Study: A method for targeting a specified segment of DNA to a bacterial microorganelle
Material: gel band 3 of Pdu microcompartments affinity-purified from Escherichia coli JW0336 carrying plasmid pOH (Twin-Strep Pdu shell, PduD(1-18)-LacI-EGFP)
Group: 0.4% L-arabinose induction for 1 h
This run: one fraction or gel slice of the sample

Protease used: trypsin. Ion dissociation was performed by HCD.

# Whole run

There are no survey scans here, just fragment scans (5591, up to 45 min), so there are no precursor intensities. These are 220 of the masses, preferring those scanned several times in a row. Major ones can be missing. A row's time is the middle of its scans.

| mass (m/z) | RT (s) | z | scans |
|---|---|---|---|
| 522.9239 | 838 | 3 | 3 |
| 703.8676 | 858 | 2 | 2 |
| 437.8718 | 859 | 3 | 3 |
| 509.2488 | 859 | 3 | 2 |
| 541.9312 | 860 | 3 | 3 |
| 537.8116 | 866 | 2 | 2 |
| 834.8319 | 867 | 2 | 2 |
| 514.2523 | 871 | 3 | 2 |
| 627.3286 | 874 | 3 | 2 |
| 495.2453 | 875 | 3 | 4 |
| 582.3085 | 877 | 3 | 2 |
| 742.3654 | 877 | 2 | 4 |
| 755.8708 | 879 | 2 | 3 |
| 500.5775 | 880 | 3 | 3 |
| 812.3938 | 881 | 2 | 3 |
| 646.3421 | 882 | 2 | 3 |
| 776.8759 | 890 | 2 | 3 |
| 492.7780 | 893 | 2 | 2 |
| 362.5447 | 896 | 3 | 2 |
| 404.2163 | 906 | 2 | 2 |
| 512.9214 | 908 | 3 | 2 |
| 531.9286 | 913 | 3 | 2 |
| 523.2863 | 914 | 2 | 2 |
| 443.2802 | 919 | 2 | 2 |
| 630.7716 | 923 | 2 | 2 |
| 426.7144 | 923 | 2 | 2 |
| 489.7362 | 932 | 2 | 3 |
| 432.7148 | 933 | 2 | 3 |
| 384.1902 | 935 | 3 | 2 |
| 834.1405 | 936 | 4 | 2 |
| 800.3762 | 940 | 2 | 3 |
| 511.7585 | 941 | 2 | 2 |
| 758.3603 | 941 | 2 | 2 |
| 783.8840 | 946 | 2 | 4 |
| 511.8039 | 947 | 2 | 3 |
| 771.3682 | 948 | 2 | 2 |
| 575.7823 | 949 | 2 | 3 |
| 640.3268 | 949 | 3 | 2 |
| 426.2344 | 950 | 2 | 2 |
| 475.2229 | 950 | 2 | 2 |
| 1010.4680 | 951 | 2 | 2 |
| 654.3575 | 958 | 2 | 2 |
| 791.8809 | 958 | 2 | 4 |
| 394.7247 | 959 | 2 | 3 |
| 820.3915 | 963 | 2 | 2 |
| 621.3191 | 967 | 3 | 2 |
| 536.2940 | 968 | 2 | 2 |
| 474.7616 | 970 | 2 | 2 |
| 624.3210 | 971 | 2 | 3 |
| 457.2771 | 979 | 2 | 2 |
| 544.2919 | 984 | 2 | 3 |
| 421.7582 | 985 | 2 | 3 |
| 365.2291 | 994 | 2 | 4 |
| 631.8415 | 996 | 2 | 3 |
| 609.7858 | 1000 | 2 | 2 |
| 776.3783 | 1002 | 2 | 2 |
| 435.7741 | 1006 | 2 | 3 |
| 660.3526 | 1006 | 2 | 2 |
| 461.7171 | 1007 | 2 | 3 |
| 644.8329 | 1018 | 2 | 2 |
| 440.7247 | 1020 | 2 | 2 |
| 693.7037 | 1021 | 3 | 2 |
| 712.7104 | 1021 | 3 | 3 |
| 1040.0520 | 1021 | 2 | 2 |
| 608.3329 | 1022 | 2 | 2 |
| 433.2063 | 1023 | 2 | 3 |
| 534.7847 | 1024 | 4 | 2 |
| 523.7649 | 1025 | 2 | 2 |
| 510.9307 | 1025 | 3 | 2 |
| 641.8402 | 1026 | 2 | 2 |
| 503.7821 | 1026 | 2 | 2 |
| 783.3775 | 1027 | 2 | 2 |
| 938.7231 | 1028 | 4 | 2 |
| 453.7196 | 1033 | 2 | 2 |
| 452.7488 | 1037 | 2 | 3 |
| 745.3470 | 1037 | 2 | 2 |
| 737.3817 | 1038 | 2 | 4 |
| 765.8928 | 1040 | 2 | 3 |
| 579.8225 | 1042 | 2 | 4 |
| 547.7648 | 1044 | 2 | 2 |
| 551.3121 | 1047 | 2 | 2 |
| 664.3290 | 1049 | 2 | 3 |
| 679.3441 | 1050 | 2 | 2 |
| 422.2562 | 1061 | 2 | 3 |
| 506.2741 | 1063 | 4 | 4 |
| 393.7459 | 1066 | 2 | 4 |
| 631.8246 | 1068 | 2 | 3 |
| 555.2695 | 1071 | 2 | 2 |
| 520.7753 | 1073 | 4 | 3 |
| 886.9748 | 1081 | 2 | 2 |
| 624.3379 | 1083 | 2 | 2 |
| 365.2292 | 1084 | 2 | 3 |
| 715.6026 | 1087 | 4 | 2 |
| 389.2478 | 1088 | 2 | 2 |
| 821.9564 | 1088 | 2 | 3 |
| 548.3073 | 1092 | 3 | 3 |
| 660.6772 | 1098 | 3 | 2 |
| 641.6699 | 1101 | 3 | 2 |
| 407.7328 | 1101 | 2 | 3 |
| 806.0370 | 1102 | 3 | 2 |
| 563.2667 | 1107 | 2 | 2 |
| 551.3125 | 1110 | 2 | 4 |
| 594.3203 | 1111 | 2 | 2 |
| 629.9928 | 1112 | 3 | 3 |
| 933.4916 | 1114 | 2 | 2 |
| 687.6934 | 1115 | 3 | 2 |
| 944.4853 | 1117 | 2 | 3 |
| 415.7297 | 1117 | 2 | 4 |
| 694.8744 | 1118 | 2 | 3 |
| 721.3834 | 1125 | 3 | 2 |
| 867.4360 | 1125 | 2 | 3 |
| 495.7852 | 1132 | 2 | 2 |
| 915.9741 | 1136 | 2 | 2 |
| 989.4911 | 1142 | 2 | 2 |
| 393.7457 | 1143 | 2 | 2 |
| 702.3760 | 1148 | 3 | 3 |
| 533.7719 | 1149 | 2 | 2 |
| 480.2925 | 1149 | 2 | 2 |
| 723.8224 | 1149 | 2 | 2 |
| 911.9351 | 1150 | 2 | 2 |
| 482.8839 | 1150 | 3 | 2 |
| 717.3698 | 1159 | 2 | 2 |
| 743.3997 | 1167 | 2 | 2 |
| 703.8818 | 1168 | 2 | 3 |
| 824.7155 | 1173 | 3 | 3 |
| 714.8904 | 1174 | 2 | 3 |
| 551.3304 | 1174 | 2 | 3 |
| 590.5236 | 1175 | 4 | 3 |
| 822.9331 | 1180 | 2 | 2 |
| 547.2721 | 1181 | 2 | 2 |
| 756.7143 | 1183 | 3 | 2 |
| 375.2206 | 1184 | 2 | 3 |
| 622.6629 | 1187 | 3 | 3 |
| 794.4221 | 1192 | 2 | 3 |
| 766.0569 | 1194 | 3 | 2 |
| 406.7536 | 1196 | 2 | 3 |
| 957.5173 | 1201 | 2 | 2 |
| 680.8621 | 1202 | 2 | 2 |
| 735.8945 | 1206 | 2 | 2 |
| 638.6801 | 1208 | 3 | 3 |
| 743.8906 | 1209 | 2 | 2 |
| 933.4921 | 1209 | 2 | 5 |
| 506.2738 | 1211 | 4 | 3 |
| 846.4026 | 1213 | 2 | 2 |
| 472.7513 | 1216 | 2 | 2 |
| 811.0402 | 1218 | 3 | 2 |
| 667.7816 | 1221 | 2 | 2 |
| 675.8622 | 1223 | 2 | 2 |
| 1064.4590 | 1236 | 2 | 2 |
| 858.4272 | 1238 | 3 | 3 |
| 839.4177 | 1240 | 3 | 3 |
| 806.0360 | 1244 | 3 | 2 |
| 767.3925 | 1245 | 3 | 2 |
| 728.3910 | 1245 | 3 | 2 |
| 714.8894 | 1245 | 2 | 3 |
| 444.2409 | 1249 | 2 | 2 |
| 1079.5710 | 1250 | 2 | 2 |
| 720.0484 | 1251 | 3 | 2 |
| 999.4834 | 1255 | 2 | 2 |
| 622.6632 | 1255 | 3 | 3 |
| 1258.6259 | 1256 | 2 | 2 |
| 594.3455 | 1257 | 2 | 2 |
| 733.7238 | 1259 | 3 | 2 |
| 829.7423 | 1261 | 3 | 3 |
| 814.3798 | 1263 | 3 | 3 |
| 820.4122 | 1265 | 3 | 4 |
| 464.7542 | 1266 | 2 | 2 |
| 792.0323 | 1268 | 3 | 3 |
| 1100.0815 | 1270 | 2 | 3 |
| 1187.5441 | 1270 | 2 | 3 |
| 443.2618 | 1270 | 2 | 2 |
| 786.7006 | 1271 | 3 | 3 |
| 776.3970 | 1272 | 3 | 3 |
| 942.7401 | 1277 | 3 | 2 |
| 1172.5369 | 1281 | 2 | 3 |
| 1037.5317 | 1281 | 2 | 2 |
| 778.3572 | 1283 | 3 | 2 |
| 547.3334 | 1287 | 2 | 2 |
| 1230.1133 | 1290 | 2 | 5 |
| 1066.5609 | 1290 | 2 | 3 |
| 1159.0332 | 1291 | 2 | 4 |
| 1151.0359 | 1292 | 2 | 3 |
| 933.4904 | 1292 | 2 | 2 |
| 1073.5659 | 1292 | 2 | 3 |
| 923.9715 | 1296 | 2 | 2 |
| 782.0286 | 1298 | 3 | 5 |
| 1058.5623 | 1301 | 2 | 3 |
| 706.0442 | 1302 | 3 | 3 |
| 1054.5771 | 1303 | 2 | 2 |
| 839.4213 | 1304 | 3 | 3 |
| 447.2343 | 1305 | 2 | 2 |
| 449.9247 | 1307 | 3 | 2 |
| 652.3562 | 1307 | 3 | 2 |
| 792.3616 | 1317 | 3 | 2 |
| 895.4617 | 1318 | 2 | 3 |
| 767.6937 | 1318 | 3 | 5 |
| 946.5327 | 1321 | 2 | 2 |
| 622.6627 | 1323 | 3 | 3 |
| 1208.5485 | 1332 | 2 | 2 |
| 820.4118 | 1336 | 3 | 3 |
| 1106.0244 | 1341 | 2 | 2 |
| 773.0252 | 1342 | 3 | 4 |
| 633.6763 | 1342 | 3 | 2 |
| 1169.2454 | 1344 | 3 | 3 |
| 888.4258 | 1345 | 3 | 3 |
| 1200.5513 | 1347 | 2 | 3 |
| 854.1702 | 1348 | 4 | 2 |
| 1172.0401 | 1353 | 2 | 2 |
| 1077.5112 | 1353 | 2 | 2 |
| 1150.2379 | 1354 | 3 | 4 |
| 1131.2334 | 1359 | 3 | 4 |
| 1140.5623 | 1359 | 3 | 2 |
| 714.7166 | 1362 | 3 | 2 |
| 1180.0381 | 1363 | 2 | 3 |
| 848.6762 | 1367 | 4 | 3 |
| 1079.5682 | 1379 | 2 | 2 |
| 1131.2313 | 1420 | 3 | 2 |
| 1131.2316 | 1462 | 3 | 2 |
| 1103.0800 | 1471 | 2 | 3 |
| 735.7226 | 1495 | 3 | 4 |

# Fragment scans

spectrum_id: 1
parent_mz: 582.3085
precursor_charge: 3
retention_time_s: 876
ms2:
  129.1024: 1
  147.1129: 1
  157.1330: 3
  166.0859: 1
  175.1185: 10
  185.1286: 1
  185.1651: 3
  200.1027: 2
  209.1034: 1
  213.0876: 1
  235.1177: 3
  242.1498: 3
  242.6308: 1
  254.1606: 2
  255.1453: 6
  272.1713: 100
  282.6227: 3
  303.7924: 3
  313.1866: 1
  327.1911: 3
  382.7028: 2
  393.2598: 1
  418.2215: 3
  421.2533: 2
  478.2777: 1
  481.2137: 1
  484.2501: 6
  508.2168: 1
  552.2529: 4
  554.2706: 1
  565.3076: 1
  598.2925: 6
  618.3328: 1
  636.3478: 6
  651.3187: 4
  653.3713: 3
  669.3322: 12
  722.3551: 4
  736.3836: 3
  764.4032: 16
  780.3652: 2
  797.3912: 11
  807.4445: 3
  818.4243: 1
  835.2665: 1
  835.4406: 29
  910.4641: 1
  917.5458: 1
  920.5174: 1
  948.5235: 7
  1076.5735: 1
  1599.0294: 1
Fragment assignments: [(175.1185, "y1"), (272.1713, "y2"), (484.2501, "y4"), (242.6308, "y4++"), (598.2925, "y5"), (669.3322, "y6"), (797.3912, "y7"), (910.4641, "y8"), (421.2533, "b4"), (478.2777, "b5"), (565.3076, "b6"), (636.3478, "b7"), (764.4032, "b8"), (382.7028, "b8++"), (835.4406, "b9"), (418.2215, "b9++"), (948.5235, "b10"), (1076.5735, "b11"), (254.1606, "y2-H2O"), (255.1453, "y2-NH3"), (651.3187, "y6-H2O"), (780.3652, "y7-NH3"), (722.3551, "y14-H2O++"), (618.3328, "b7-H2O"), (818.4243, "b9-NH3"), (185.1651, "a2"), (393.2598, "a4"), (807.4445, "a9"), (157.1330, "int. AL-CO"), (185.1286, "int. AL"), (200.1027, "int. AQ"), (209.1034, "int. AH"), (213.0876, "int. PD"), (242.1498, "int. LQ"), (313.1866, "int. QAL")]
Top hit: IVAHGSAQALQANPDPR
How sure: 99%
Source protein: Intermembrane phospholipid transport system ATP-binding protein MlaF (mlaF, P63388)

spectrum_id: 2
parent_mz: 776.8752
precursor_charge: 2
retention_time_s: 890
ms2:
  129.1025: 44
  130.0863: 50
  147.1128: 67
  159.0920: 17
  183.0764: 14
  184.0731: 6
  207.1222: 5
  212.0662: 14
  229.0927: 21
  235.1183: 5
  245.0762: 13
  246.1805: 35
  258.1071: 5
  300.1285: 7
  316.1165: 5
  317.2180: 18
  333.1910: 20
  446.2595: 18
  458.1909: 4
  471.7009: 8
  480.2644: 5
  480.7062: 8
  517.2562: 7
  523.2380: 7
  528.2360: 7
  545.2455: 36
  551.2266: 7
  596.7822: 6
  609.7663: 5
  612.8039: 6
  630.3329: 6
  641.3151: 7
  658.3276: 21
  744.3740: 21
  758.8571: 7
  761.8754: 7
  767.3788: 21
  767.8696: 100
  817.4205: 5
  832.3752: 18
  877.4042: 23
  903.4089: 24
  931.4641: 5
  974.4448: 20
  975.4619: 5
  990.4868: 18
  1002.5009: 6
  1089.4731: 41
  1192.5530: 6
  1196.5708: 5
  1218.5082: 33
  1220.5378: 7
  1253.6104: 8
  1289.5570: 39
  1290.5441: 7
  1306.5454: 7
Fragment assignments: [(147.1128, "y1"), (333.1910, "y2"), (480.2644, "y3"), (817.4205, "y6"), (931.4641, "y7"), (1002.5009, "y8"), (1196.5708, "y10"), (1253.6104, "y11"), (229.0927, "b2"), (300.1285, "b3"), (551.2266, "b6"), (480.7062, "b10++"), (1220.5378, "b12"), (129.1025, "y1-H2O"), (130.0863, "y1-NH3"), (212.0662, "b2-NH3"), (471.7009, "b10-H2O++"), (528.2360, "b11-H2O++"), (523.2380, "a6"), (1192.5530, "a12"), (767.8696, "precursor-H2O++"), (159.0920, "Imm-W")]
Top hit: NNAGGHANHSLFWK
How sure: 99%
Source protein: Superoxide dismutase [Mn] (sodA, P66828)

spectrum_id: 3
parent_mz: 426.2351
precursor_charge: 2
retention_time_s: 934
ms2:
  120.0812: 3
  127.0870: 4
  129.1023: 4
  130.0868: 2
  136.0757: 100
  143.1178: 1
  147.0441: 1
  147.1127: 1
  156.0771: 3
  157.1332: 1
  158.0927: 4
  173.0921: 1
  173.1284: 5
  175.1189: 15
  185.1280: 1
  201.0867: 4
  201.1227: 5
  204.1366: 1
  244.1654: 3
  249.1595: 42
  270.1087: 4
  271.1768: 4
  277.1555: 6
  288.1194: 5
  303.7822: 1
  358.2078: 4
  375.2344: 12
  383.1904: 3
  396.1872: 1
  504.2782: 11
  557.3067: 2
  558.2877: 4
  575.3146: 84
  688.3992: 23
Fragment assignments: [(175.1189, "y1"), (375.2344, "y3"), (504.2782, "y4"), (575.3146, "y5"), (688.3992, "y6"), (277.1555, "b2"), (158.0927, "y1-NH3"), (271.1768, "y2-NH3"), (358.2078, "y3-NH3"), (557.3067, "y5-H2O"), (558.2877, "y5-NH3"), (249.1595, "a2"), (157.1332, "int. LA-CO"), (173.0921, "int. AE-CO"), (173.1284, "int. SI-CO"), (185.1280, "int. LA"), (201.0867, "int. AE"), (201.1227, "int. SI"), (270.1087, "int. AES-H2O"), (288.1194, "int. AES"), (136.0757, "Imm-Y")]
Top hit: YLAESIR
How sure: 99%
Source protein: Ubiquinone/menaquinone biosynthesis C-methyltransferase UbiE (ubiE, P0A888)

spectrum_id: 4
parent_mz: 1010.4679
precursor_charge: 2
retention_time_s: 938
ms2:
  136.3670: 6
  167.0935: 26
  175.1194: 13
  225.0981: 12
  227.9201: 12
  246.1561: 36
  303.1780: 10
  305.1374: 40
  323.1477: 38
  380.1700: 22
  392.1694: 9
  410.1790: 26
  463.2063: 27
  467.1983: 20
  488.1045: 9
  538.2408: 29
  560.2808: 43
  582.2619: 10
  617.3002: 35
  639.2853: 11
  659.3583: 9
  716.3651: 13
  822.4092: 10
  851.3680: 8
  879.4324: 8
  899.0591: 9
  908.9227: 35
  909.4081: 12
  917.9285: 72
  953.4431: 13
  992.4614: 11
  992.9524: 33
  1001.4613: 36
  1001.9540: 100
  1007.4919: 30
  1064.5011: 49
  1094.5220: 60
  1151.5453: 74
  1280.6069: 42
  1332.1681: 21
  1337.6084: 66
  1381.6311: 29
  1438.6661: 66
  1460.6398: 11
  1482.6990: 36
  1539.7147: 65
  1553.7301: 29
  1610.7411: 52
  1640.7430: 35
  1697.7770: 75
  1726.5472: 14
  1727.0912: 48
Fragment assignments: [(175.1194, "y1"), (246.1561, "y2"), (560.2808, "y5"), (617.3002, "y6"), (716.3651, "y7"), (879.4324, "y8"), (1007.4919, "y9"), (1064.5011, "y10"), (1151.5453, "y11"), (1337.6084, "y12"), (1438.6661, "y13"), (1539.7147, "y14"), (1610.7411, "y15"), (1697.7770, "y16"), (917.9285, "y17++"), (953.4431, "y18++"), (323.1477, "b3"), (410.1790, "b4"), (582.2619, "b6"), (1460.6398, "b14"), (908.9227, "y17-H2O++"), (909.4081, "y17-NH3++"), (305.1374, "b3-H2O"), (392.1694, "b4-H2O"), (463.2063, "b5-H2O"), (851.3680, "b8-H2O"), (1001.4613, "precursor-H2O++"), (1001.9540, "precursor-NH3++"), (225.0981, "int. HS")]
Top hit: NAHSATTWSGQYVGGAE[Carbamidomethyl]AR
How sure: 70%
Source protein: Streptavidin (P22629, Streptomyces avidinii), a common contaminant, if the peptide is right

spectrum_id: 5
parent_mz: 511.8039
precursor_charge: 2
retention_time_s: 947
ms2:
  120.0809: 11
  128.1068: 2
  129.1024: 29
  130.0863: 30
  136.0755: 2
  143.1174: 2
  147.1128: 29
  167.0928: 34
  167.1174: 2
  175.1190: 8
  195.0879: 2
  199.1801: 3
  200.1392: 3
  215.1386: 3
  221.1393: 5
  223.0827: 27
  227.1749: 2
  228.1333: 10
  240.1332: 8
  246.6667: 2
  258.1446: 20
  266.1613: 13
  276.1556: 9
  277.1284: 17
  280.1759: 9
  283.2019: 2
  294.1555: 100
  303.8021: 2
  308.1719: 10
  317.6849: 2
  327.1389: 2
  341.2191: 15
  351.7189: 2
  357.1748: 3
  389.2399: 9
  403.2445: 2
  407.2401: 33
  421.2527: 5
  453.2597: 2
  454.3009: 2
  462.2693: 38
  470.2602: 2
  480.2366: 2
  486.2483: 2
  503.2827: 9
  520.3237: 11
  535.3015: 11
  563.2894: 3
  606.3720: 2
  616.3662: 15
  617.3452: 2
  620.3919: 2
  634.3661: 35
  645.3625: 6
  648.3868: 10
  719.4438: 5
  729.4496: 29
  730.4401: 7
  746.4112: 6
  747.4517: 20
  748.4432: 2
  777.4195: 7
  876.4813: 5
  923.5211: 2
Fragment assignments: [(147.1128, "y1"), (276.1556, "y2"), (389.2399, "y3"), (503.2827, "y4"), (616.3662, "y5"), (729.4496, "y6"), (462.2693, "y7++"), (294.1555, "b2"), (407.2401, "b3"), (520.3237, "b4"), (634.3661, "b5"), (317.6849, "b5++"), (747.4517, "b6"), (129.1024, "y1-H2O"), (130.0863, "y1-NH3"), (258.1446, "y2-H2O"), (453.2597, "y7-H2O++"), (617.3452, "b5-NH3"), (266.1613, "a2"), (606.3720, "a5"), (199.1801, "int. II-CO"), (200.1392, "int. IN-CO"), (227.1749, "int. II"), (228.1333, "int. IN"), (280.1759, "int. H[Carbamidomethyl]I-CO"), (308.1719, "int. H[Carbamidomethyl]I"), (341.2191, "int. IIN"), (357.1748, "int. NLE"), (421.2527, "int. H[Carbamidomethyl]II"), (454.3009, "int. IINL"), (470.2602, "int. INLE"), (535.3015, "int. H[Carbamidomethyl]IIN")]
Top hit: VH[Carbamidomethyl]IINLEK
How sure: 90%
Source protein: Small ribosomal subunit protein uS2 (rpsB, P0A7V2)

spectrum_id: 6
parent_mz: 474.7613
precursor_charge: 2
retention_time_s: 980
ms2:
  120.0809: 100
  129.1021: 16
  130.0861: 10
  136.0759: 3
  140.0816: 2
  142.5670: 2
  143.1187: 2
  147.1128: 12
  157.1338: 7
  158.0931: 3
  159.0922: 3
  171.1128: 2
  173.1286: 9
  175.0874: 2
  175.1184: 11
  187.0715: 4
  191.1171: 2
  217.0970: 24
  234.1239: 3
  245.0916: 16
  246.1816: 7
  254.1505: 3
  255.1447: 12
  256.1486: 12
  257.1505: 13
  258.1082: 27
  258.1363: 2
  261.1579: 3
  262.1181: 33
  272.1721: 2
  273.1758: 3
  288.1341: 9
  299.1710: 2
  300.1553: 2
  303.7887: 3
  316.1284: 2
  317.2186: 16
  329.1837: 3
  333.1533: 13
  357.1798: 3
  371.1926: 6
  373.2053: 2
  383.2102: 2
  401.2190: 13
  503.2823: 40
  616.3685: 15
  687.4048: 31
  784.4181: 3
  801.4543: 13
Fragment assignments: [(147.1128, "y1"), (246.1816, "y2"), (317.2186, "y3"), (503.2823, "y5"), (616.3685, "y6"), (687.4048, "y7"), (801.4543, "y8"), (262.1181, "b2"), (333.1533, "b3"), (129.1021, "y1-H2O"), (130.0861, "y1-NH3"), (784.4181, "y8-NH3"), (245.0916, "b2-NH3"), (316.1284, "b3-NH3"), (234.1239, "a2"), (143.1187, "int. IG-CO"), (171.1128, "int. IG"), (187.0715, "int. GE"), (258.1082, "int. GEA"), (299.1710, "int. NAI"), (300.1553, "int. IGE"), (357.1798, "int. GEAV"), (371.1926, "int. AIGE"), (120.0809, "Imm-F")]
Top hit: FNAIGEAVK
How sure: 99%
Source protein: Protein YdgH (ydgH, P76177)

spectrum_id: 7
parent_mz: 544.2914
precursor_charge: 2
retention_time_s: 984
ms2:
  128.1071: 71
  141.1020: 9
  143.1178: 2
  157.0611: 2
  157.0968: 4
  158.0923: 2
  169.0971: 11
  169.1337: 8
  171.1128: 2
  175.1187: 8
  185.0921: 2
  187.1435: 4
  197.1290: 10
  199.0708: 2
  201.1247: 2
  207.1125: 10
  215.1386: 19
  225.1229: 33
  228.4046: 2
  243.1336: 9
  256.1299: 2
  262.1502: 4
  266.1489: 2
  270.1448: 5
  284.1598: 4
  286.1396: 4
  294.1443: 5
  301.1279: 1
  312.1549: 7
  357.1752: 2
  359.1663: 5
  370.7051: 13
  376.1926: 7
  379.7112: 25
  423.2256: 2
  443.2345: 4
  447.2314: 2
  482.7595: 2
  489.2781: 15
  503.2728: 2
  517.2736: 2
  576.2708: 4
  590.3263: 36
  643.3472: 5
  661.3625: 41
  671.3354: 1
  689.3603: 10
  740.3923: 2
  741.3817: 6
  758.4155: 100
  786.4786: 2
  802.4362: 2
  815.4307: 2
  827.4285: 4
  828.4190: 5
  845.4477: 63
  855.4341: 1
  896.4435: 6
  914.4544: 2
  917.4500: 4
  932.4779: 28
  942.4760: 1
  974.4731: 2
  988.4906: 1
Fragment assignments: [(175.1187, "y1"), (447.2314, "y4"), (576.2708, "y5"), (689.3603, "y6"), (802.4362, "y7"), (988.4906, "y9"), (171.1128, "b2"), (286.1396, "b3"), (158.0923, "y1-NH3"), (671.3354, "y6-H2O"), (896.4435, "b9-NH3"), (143.1178, "a2")]
Top hit: VADILESNAR
How sure: 90%
Source protein: Bifunctional aspartokinase/homoserine dehydrogenase 1 (thrA, P00561)

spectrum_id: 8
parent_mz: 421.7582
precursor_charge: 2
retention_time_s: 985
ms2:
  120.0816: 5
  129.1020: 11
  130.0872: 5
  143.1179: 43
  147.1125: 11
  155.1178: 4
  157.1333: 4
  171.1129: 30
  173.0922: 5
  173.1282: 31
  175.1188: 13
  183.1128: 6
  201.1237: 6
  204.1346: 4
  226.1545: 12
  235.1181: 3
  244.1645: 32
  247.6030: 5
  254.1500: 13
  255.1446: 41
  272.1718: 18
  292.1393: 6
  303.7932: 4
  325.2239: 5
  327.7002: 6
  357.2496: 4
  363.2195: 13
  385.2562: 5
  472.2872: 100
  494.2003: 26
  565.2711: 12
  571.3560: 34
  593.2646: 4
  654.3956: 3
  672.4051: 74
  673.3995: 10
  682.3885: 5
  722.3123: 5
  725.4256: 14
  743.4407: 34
Fragment assignments: [(175.1188, "y1"), (272.1718, "y2"), (385.2562, "y3"), (472.2872, "y4"), (672.4051, "y6"), (743.4407, "y7"), (171.1129, "b2"), (255.1446, "y2-NH3"), (654.3956, "y6-H2O"), (327.7002, "y6-H2O++"), (725.4256, "y7-H2O"), (363.2195, "y7-H2O++"), (254.1500, "b3-H2O"), (143.1179, "a2"), (244.1645, "a3"), (173.0922, "int. AT"), (173.1282, "int. TV-CO"), (183.1128, "int. TV-H2O"), (201.1237, "int. TV")]
Top hit: VATVSLPR
How sure: 99%
Source protein: Trypsin (P00761, Sus scrofa), a common contaminant

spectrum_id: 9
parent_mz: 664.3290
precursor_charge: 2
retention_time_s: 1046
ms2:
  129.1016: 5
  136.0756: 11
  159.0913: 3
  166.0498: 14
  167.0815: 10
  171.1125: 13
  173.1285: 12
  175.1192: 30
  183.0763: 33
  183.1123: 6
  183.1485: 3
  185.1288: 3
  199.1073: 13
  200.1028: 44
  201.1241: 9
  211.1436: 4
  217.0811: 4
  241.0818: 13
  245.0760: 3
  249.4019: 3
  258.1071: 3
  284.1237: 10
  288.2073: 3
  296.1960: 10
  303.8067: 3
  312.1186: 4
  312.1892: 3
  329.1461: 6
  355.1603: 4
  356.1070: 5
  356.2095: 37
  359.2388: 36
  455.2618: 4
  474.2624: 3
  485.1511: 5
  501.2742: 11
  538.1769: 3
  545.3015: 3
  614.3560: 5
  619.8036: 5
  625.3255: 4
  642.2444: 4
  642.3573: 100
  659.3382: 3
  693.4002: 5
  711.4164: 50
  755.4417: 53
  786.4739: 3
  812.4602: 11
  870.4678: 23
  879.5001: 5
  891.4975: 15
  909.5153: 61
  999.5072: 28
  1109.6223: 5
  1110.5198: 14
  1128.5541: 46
Fragment assignments: [(175.1192, "y1"), (359.2388, "y3"), (474.2624, "y4"), (545.3015, "y5"), (642.3573, "y6"), (755.4417, "y7"), (870.4678, "y8"), (999.5072, "y9"), (1128.5541, "y10"), (200.1028, "b2"), (329.1461, "b3"), (625.3255, "y6-NH3"), (619.8036, "y11-H2O++"), (183.0763, "b2-NH3"), (312.1186, "b3-NH3"), (183.1485, "int. LP-CO"), (185.1288, "int. AL"), (211.1436, "int. LP"), (217.0811, "int. ED-CO"), (245.0760, "int. ED"), (258.1071, "int. QE"), (284.1237, "int. PAD"), (355.1603, "int. PADA")]
Top hit: AQEEDLPADALR
How sure: 99%
Source protein: Ribosomal RNA small subunit methyltransferase I (rsmI, P67088)

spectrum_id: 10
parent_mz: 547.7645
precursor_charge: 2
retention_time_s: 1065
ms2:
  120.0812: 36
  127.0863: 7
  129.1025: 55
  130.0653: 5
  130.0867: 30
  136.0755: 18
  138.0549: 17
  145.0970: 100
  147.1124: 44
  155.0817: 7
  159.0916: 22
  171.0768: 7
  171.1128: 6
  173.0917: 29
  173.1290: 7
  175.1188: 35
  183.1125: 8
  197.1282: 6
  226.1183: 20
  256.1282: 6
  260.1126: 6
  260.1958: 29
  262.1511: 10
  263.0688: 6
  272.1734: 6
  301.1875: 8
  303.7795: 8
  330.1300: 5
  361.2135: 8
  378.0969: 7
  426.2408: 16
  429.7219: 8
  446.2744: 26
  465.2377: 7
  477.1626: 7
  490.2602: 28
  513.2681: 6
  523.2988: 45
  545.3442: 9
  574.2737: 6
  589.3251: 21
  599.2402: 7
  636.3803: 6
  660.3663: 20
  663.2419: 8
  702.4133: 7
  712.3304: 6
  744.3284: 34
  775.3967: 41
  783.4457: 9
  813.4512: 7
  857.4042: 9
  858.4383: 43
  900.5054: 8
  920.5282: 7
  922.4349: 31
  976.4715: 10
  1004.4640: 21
Fragment assignments: [(147.1124, "y1"), (260.1958, "y2"), (446.2744, "y3"), (545.3442, "y4"), (660.3663, "y5"), (775.3967, "y6"), (922.4349, "y7"), (173.0917, "b2"), (129.1025, "y1-H2O"), (130.0867, "y1-NH3"), (858.4383, "y7-CH4SO"), (155.0817, "b2-H2O"), (256.1282, "b3-CH4SO"), (145.0970, "a2"), (330.1300, "int. DDV"), (378.0969, "int. M[Oxidation]DD"), (477.1626, "int. M[Oxidation]DDV"), (159.0916, "Imm-W")]
Top hit: TAM[Oxidation]DDVWLK
How sure: 99%
Source protein: Oxygen-insensitive NAD(P)H nitroreductase (nfsB, P38489)

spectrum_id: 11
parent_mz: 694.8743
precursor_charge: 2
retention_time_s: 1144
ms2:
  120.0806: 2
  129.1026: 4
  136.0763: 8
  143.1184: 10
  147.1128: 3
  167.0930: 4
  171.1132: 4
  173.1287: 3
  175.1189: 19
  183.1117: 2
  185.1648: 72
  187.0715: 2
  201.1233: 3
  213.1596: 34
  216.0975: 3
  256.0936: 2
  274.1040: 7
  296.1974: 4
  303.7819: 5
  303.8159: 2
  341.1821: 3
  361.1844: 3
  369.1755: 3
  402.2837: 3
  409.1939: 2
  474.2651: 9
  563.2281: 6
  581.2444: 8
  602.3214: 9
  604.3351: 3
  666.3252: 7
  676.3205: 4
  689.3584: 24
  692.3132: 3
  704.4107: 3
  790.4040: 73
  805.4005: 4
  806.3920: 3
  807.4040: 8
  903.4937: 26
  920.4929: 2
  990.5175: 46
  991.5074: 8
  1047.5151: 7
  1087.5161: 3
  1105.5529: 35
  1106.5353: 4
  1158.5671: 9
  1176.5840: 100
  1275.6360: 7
Fragment assignments: [(175.1189, "y1"), (361.1844, "y2"), (474.2651, "y3"), (602.3214, "y4"), (689.3584, "y5"), (790.4040, "y6"), (903.4937, "y7"), (990.5175, "y8"), (1105.5529, "y9"), (1176.5840, "y10"), (1275.6360, "y11"), (213.1596, "b2"), (1087.5161, "y9-H2O"), (1158.5671, "y10-H2O"), (185.1648, "a2"), (143.1184, "int. VA-CO"), (171.1132, "int. VA"), (173.1287, "int. SI-CO"), (183.1117, "int. SI-H2O"), (187.0715, "int. AD"), (201.1233, "int. SI"), (216.0975, "int. SQ"), (256.0936, "int. ADS-H2O"), (274.1040, "int. ADS")]
Top hit: LVADSITSQLE[Carbamidomethyl]R
How sure: 90%
Source protein: Small ribosomal subunit protein uS3 (rpsC, P0A7V5)

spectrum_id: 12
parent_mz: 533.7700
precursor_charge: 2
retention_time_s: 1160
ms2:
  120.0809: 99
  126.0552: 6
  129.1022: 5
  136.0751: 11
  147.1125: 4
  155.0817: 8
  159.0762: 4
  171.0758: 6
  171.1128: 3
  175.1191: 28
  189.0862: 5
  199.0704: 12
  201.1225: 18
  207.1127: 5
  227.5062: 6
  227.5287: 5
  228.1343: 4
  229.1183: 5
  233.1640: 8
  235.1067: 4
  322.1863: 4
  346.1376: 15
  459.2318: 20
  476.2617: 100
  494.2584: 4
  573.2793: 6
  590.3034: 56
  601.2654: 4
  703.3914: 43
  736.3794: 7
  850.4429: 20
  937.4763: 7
Fragment assignments: [(175.1191, "y1"), (322.1863, "y2"), (476.2617, "y4"), (590.3034, "y5"), (703.3914, "y6"), (850.4429, "y7"), (937.4763, "y8"), (573.2793, "y5-NH3"), (199.0704, "b2-H2O"), (346.1376, "b3-H2O"), (189.0862, "a2"), (155.0817, "int. PG"), (207.1127, "int. SF-CO"), (228.1343, "int. LN"), (235.1067, "int. SF"), (120.0809, "Imm-F")]
Top hit: ESFLNPGFR
How sure: 99%
Source protein: 3'(2'),5'-bisphosphate nucleotidase CysQ (cysQ, Q8XCG6)

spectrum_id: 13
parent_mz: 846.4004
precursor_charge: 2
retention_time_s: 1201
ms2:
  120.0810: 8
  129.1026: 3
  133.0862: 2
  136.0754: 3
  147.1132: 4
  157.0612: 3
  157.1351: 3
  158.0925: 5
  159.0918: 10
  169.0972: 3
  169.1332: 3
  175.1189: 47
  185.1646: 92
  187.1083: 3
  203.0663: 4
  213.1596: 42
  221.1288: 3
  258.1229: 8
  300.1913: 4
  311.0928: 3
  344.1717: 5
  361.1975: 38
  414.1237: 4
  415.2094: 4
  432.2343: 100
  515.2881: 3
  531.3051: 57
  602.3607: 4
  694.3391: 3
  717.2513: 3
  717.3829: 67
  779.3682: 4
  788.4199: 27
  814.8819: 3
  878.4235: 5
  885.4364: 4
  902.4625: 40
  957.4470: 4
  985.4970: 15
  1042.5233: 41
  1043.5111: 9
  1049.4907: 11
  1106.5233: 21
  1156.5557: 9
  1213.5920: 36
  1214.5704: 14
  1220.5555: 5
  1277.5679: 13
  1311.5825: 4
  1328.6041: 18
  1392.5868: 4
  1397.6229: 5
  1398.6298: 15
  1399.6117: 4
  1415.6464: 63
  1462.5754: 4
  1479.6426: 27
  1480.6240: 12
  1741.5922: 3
Fragment assignments: [(175.1189, "y1"), (361.1975, "y2"), (432.2343, "y3"), (531.3051, "y4"), (717.3829, "y5"), (788.4199, "y6"), (902.4625, "y7"), (1049.4907, "y8"), (1106.5233, "y9"), (1220.5555, "y10"), (1479.6426, "y13"), (213.1596, "b2"), (300.1913, "b3"), (158.0925, "y1-NH3"), (344.1717, "y2-NH3"), (415.2094, "y3-NH3"), (885.4364, "y7-NH3"), (985.4970, "y8-CH4SO"), (1042.5233, "y9-CH4SO"), (1213.5920, "y11-CH4SO"), (1328.6041, "y12-CH4SO"), (1415.6464, "y13-CH4SO"), (185.1646, "a2"), (169.0972, "int. VS-H2O"), (187.1083, "int. VS"), (203.0663, "int. SD"), (258.1229, "int. AW"), (159.0918, "Imm-W")]
Top hit: IVSDGNGM[Oxidation]NAWVAWR
How sure: 99%
Source protein: Lysozyme C (LYZ, P00698, Gallus gallus), a common contaminant

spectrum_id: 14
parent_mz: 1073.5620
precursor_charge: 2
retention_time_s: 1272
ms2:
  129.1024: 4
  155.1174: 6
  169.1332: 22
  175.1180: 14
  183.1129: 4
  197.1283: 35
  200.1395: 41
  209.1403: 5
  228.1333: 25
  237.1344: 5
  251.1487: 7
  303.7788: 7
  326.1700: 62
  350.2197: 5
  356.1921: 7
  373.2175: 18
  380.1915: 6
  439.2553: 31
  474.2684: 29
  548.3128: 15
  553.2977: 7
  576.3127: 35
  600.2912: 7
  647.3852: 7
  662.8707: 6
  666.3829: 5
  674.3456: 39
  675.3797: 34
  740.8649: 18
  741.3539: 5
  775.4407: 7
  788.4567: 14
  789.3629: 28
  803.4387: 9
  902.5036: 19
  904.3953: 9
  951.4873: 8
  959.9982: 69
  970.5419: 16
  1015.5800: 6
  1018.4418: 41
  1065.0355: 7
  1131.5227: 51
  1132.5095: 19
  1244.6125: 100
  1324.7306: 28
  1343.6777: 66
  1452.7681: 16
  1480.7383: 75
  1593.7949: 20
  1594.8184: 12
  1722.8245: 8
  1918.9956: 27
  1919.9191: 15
Fragment assignments: [(175.1180, "y1"), (373.2175, "y3"), (474.2684, "y4"), (674.3456, "y6"), (789.3629, "y7"), (904.3953, "y8"), (1018.4418, "y9"), (1131.5227, "y10"), (1244.6125, "y11"), (1343.6777, "y12"), (1480.7383, "y13"), (740.8649, "y13++"), (1593.7949, "y14"), (1918.9956, "y17"), (959.9982, "y17++"), (228.1333, "b2"), (553.2977, "b5"), (666.3829, "b6"), (803.4387, "b7"), (902.5036, "b8"), (1015.5800, "b9"), (356.1921, "y3-NH3"), (951.4873, "y17-NH3++"), (200.1395, "a2"), (775.4407, "a7"), (1065.0355, "precursor-NH3++"), (169.1332, "int. PV-CO"), (197.1283, "int. PV"), (209.1403, "int. HV-CO"), (237.1344, "int. HV"), (251.1487, "int. LH"), (326.1700, "int. PVE"), (350.2197, "int. LHV"), (380.1915, "int. ELH"), (439.2553, "int. IPVE"), (576.3127, "int. PVELH"), (675.3797, "int. PVELHV")]
Top hit: NIPVELHVLLNDDAETPTR
How sure: 99%
Source protein: Glutaredoxin 2 (grxB, P0AC61)

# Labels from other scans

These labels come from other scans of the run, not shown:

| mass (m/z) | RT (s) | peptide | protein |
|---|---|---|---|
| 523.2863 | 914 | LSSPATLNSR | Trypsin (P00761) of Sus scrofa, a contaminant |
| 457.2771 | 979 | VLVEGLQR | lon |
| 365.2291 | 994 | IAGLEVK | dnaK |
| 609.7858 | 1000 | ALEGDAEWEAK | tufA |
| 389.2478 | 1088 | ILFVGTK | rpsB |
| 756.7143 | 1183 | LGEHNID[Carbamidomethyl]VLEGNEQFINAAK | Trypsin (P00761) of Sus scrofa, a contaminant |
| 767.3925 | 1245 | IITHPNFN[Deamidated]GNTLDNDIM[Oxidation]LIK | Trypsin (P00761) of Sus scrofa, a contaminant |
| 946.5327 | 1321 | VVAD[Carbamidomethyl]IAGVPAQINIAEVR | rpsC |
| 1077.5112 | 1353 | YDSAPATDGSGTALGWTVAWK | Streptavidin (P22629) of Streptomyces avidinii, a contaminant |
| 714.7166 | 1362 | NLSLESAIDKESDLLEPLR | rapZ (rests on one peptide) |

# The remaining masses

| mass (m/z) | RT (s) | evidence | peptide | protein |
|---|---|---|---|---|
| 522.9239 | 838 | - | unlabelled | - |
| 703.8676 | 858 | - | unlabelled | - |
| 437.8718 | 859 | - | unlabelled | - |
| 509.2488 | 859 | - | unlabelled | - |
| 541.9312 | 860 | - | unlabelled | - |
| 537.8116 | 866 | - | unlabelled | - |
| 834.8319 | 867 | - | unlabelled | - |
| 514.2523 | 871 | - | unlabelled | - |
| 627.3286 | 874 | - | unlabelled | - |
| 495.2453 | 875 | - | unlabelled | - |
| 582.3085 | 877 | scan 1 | IVAHGSAQALQANPDPR | mlaF |
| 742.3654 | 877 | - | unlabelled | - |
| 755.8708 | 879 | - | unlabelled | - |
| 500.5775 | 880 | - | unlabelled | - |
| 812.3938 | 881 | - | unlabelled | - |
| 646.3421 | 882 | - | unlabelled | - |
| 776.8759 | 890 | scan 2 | NNAGGHANHSLFWK | sodA |
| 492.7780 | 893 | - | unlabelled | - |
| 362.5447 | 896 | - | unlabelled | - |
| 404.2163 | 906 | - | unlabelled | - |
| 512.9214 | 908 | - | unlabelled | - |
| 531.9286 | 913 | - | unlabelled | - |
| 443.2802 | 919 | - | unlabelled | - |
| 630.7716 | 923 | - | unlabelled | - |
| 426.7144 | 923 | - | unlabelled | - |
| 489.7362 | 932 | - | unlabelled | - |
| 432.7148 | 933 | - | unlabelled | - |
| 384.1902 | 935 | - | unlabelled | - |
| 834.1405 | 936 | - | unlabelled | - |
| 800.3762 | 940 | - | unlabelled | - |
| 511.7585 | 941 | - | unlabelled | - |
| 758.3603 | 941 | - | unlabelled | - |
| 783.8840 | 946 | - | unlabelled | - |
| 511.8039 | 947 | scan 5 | VH[Carbamidomethyl]IINLEK | rpsB |
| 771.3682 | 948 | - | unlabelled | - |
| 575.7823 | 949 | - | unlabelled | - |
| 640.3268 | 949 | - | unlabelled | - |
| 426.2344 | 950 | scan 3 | YLAESIR | ubiE |
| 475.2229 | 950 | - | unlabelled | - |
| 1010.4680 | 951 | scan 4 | NAHSATTWSGQYVGGAE[Carbamidomethyl]AR (uncertain) | Streptavidin (P22629) of Streptomyces avidinii, a contaminant, if the peptide is right |
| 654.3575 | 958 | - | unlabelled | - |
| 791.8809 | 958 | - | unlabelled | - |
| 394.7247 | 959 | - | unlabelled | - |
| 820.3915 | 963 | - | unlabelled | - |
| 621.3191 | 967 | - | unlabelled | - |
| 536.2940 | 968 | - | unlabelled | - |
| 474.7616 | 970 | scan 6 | FNAIGEAVK | ydgH |
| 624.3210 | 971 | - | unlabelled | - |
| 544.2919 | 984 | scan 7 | VADILESNAR | thrA |
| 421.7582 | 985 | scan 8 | VATVSLPR | Trypsin (P00761) of Sus scrofa, a contaminant |
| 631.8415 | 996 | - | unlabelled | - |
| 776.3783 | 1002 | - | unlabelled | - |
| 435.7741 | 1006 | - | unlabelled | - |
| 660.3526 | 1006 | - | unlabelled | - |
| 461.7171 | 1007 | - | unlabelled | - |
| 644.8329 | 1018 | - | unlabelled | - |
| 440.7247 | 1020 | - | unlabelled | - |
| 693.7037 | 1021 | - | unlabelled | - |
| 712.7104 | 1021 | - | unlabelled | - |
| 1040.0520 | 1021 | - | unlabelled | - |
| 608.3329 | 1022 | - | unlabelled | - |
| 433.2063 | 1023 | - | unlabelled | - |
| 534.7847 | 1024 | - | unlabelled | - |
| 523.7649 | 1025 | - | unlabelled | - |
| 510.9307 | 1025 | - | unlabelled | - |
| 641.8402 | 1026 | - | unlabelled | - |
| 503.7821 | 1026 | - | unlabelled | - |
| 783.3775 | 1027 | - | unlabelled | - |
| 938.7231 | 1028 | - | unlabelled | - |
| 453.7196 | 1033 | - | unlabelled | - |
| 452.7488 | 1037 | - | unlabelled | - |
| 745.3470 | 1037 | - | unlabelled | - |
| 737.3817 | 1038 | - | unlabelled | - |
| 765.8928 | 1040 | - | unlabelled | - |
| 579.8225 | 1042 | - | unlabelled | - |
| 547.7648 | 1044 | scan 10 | TAM[Oxidation]DDVWLK | nfsB |
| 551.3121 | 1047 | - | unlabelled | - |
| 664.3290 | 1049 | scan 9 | AQEEDLPADALR | rsmI |
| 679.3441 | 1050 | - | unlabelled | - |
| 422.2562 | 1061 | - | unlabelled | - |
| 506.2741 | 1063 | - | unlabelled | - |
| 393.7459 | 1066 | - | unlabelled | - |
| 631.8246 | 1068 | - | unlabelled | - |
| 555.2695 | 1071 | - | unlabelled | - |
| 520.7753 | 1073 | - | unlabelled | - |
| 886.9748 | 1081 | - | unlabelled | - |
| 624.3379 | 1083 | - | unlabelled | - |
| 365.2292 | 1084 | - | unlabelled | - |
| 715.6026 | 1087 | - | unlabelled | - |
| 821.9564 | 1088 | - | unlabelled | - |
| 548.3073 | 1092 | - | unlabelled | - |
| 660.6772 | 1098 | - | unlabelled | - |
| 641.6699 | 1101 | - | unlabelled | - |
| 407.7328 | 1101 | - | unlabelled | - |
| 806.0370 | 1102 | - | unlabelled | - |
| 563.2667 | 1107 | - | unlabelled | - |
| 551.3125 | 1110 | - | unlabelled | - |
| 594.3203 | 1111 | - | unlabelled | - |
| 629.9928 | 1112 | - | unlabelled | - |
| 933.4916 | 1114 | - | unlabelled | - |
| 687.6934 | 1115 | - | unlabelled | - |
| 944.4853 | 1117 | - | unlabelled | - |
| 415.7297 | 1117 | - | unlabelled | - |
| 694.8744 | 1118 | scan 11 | LVADSITSQLE[Carbamidomethyl]R | rpsC |
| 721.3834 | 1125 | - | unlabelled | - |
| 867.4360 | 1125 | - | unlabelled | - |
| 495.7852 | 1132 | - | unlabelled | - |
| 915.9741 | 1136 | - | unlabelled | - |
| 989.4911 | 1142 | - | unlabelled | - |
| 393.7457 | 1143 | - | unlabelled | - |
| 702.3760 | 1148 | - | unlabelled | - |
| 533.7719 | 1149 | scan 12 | ESFLNPGFR | cysQ |
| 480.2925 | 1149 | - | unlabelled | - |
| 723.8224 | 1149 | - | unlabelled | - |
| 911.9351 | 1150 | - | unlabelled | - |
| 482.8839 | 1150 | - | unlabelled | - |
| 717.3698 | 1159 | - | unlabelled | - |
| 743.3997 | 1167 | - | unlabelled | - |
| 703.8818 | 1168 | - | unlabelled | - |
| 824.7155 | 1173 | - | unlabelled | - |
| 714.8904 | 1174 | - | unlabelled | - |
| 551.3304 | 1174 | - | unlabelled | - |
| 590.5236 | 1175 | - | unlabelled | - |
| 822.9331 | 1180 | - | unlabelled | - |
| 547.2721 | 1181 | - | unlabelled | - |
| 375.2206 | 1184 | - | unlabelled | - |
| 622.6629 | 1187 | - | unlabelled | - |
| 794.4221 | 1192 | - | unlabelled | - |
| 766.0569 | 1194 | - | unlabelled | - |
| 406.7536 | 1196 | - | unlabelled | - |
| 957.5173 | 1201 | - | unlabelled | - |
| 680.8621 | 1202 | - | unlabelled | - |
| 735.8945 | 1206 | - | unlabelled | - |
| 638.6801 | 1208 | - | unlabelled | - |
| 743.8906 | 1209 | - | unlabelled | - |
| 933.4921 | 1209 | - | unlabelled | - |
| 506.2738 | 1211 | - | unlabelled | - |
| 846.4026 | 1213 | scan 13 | IVSDGNGM[Oxidation]NAWVAWR | LYZ of Gallus gallus, a contaminant |
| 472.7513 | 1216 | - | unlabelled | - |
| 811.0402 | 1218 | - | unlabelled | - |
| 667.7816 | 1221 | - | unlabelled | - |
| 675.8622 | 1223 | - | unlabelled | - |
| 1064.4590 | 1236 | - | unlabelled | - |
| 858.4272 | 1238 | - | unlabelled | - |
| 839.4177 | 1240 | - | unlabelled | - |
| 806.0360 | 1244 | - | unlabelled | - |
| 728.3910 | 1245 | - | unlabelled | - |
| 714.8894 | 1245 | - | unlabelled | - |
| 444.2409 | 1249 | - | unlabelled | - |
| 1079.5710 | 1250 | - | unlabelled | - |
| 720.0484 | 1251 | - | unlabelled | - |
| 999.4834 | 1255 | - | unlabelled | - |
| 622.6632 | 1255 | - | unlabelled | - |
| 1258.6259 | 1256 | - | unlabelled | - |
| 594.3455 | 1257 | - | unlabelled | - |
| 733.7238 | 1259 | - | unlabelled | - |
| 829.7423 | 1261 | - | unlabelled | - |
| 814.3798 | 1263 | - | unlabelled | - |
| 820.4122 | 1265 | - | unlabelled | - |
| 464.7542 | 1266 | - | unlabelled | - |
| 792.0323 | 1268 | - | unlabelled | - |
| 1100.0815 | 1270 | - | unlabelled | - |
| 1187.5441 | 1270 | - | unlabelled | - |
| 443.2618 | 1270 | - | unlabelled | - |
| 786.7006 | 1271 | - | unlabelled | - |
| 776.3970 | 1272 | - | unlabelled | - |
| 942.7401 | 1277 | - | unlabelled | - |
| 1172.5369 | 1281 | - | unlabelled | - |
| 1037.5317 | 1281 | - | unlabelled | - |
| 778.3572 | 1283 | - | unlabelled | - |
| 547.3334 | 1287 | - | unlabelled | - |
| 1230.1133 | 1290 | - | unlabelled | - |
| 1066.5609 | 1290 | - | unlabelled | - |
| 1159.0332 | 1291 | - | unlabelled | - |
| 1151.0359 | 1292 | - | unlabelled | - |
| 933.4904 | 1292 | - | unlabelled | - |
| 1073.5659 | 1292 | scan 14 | NIPVELHVLLNDDAETPTR | grxB |
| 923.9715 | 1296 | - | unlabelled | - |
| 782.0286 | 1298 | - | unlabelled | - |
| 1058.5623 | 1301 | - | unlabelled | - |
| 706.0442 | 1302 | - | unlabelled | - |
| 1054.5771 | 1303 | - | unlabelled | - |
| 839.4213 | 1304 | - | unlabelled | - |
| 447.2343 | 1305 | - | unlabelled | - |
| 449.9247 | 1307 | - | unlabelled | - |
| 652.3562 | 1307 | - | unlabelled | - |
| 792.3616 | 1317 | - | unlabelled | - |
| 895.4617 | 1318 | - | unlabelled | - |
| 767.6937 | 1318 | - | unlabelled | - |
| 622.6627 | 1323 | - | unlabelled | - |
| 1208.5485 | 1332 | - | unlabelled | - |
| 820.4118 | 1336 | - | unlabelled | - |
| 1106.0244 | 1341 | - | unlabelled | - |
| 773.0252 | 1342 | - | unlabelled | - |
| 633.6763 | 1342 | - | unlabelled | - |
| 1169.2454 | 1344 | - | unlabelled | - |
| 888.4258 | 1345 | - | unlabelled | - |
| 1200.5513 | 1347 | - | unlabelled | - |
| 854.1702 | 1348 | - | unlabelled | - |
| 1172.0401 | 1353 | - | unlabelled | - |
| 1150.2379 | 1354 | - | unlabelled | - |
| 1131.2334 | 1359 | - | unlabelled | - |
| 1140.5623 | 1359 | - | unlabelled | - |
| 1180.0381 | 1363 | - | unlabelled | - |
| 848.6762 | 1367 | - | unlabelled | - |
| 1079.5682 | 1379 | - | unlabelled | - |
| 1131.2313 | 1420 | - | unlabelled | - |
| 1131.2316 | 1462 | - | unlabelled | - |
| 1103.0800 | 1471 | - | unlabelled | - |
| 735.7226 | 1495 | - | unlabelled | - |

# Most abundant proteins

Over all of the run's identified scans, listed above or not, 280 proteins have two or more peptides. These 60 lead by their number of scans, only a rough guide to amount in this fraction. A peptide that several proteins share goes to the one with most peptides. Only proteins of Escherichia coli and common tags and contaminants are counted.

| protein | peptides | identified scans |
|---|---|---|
| Elongation factor Tu (tufA, P0A6N3) | 16 | 27 |
| Small ribosomal subunit protein uS2 (rpsB, P0A7V2) | 12 | 26 |
| Tryptophan synthase alpha chain (trpA, P0A877) | 15 | 24 |
| Trypsin (P00761, Sus scrofa), a common contaminant | 6 | 23 |
| Small ribosomal subunit protein uS3 (rpsC, P0A7V5) | 9 | 21 |
| Phosphoribosylaminoimidazole-succinocarboxamide synthase (purC, P0A7D9) | 14 | 18 |
| Stringent starvation protein A (sspA, P0ACA5) | 12 | 18 |
| Glucose-6-phosphate 1-dehydrogenase (zwf, P0AC53) | 16 | 17 |
| Keratin, type I cytoskeletal 10 (KRT10, P13645, Homo sapiens), a common contaminant | 15 | 17 |
| ATP synthase subunit beta (atpD, P0ABB6) | 14 | 16 |
| HTH-type transcriptional regulator KdgR (kdgR, P76268) | 14 | 16 |
| 2,3-bisphosphoglycerate-dependent phosphoglycerate mutase (gpmA, P62709) | 11 | 16 |
| 2,3,4,5-tetrahydropyridine-2,6-dicarboxylate N-succinyltransferase (dapD, Q8X8Y7) | 12 | 15 |
| ATP synthase gamma chain (atpG, P0ABA8) | 12 | 15 |
| Small ribosomal subunit protein uS4 (rpsD, P0A7W0) | 10 | 15 |
| ATP synthase subunit alpha (atpA, P0ABB2) | 13 | 14 |
| ATP-dependent protease ATPase subunit HslU (hslU, P0A6H6) | 11 | 14 |
| Energy-dependent translational throttle protein EttA (ettA, P0A9W4) | 10 | 14 |
| D-tagatose-1,6-bisphosphate aldolase subunit GatY (gatY, P0C8J6) | 8 | 13 |
| Lysozyme C (LYZ, P00698, Gallus gallus), a common contaminant | 7 | 13 |
| D-methionine-binding lipoprotein MetQ (metQ, P28635) | 9 | 12 |
| Large ribosomal subunit protein uL2 (rplB, P60424) | 8 | 12 |
| Bifunctional aspartokinase/homoserine dehydrogenase 1 (thrA, P00561) | 11 | 11 |
| Enoyl-[acyl-carrier-protein] reductase [NADH] FabI (fabI, P0AEK5) | 10 | 11 |
| Keratin, type II cytoskeletal 1 (KRT1, P04264, Homo sapiens), a common contaminant | 10 | 11 |
| High-affinity zinc uptake system protein ZnuA (znuA, P39172) | 9 | 11 |
| Succinate dehydrogenase iron-sulfur subunit (sdhB, P07014) | 9 | 11 |
| Beta-ketoacyl-[acyl-carrier-protein] synthase III (fabH, P0A6R2) | 8 | 11 |
| Streptavidin (P22629, Streptomyces avidinii), a common contaminant | 4 | 11 |
| L-cystine-binding protein TcyJ (tcyJ, P0AEM9) | 10 | 10 |
| Asparagine synthetase B [glutamine-hydrolyzing] (asnB, P22106) | 10 | 10 |
| Septum site-determining protein MinD (minD, P0AEZ5) | 9 | 10 |
| Glucose-1-phosphate thymidylyltransferase 1 (rfbA, P37744) | 9 | 10 |
| Keratin, type I cytoskeletal 9 (KRT9, P35527, Homo sapiens), a common contaminant | 9 | 10 |
| Outer membrane porin C (ompC, P06996) | 8 | 10 |
| Uridine phosphorylase (udp, P12758) | 7 | 10 |
| Purine nucleoside phosphorylase DeoD-type (deoD, P0ABP9) | 9 | 9 |
| Outer membrane protein A (ompA, P0A911) | 9 | 9 |
| Glycine--tRNA ligase beta subunit (glyS, P00961) | 9 | 9 |
| NAD(P)H-flavin reductase (fre, P0AEN3) | 8 | 9 |
| 2-dehydro-3-deoxyphosphooctonate aldolase (kdsA, Q8XDE7) | 8 | 9 |
| Elongation factor Ts (tsf, P0A6P3) | 8 | 9 |
| Lactose operon repressor (lacI, P03023) | 8 | 9 |
| Adenylate kinase (adk, P69442) | 7 | 9 |
| Oxygen-insensitive NAD(P)H nitroreductase (nfsB, P38489) | 7 | 9 |
| Cell shape-determining protein MreB (mreB, P0A9X4) | 7 | 9 |
| Uncharacterized protein YhiI (yhiI, P37626) | 7 | 9 |
| Cytochrome bd-I ubiquinol oxidase subunit 1 (cydA, P0ABJ9) | 7 | 9 |
| Chaperone protein DnaK (dnaK, P0A6Z0) | 8 | 8 |
| Glutaredoxin 2 (grxB, P0AC61) | 8 | 8 |
| Large ribosomal subunit protein uL1 (rplA, P0A7L2) | 8 | 8 |
| Tyrosine--tRNA ligase (tyrS, P0AGK0) | 8 | 8 |
| Probable ATP-binding protein YbiT (ybiT, P0A9U5) | 8 | 8 |
| Tryptophan synthase beta chain (trpB, P0A879) | 8 | 8 |
| Chromosome partition protein MukE (mukE, P22524) | 8 | 8 |
| Transcription termination factor Rho (rho, P0AG32) | 7 | 8 |
| Succinate--CoA ligase [ADP-forming] subunit alpha (sucD, P0AGF1) | 7 | 8 |
| Zinc import ATP-binding protein ZnuC (znuC, P0A9X3) | 7 | 8 |
| Triosephosphate isomerase (tpiA, P0A860) | 7 | 8 |
| GTP cyclohydrolase 1 type 2 homolog (ybgI, P0AFP8) | 7 | 8 |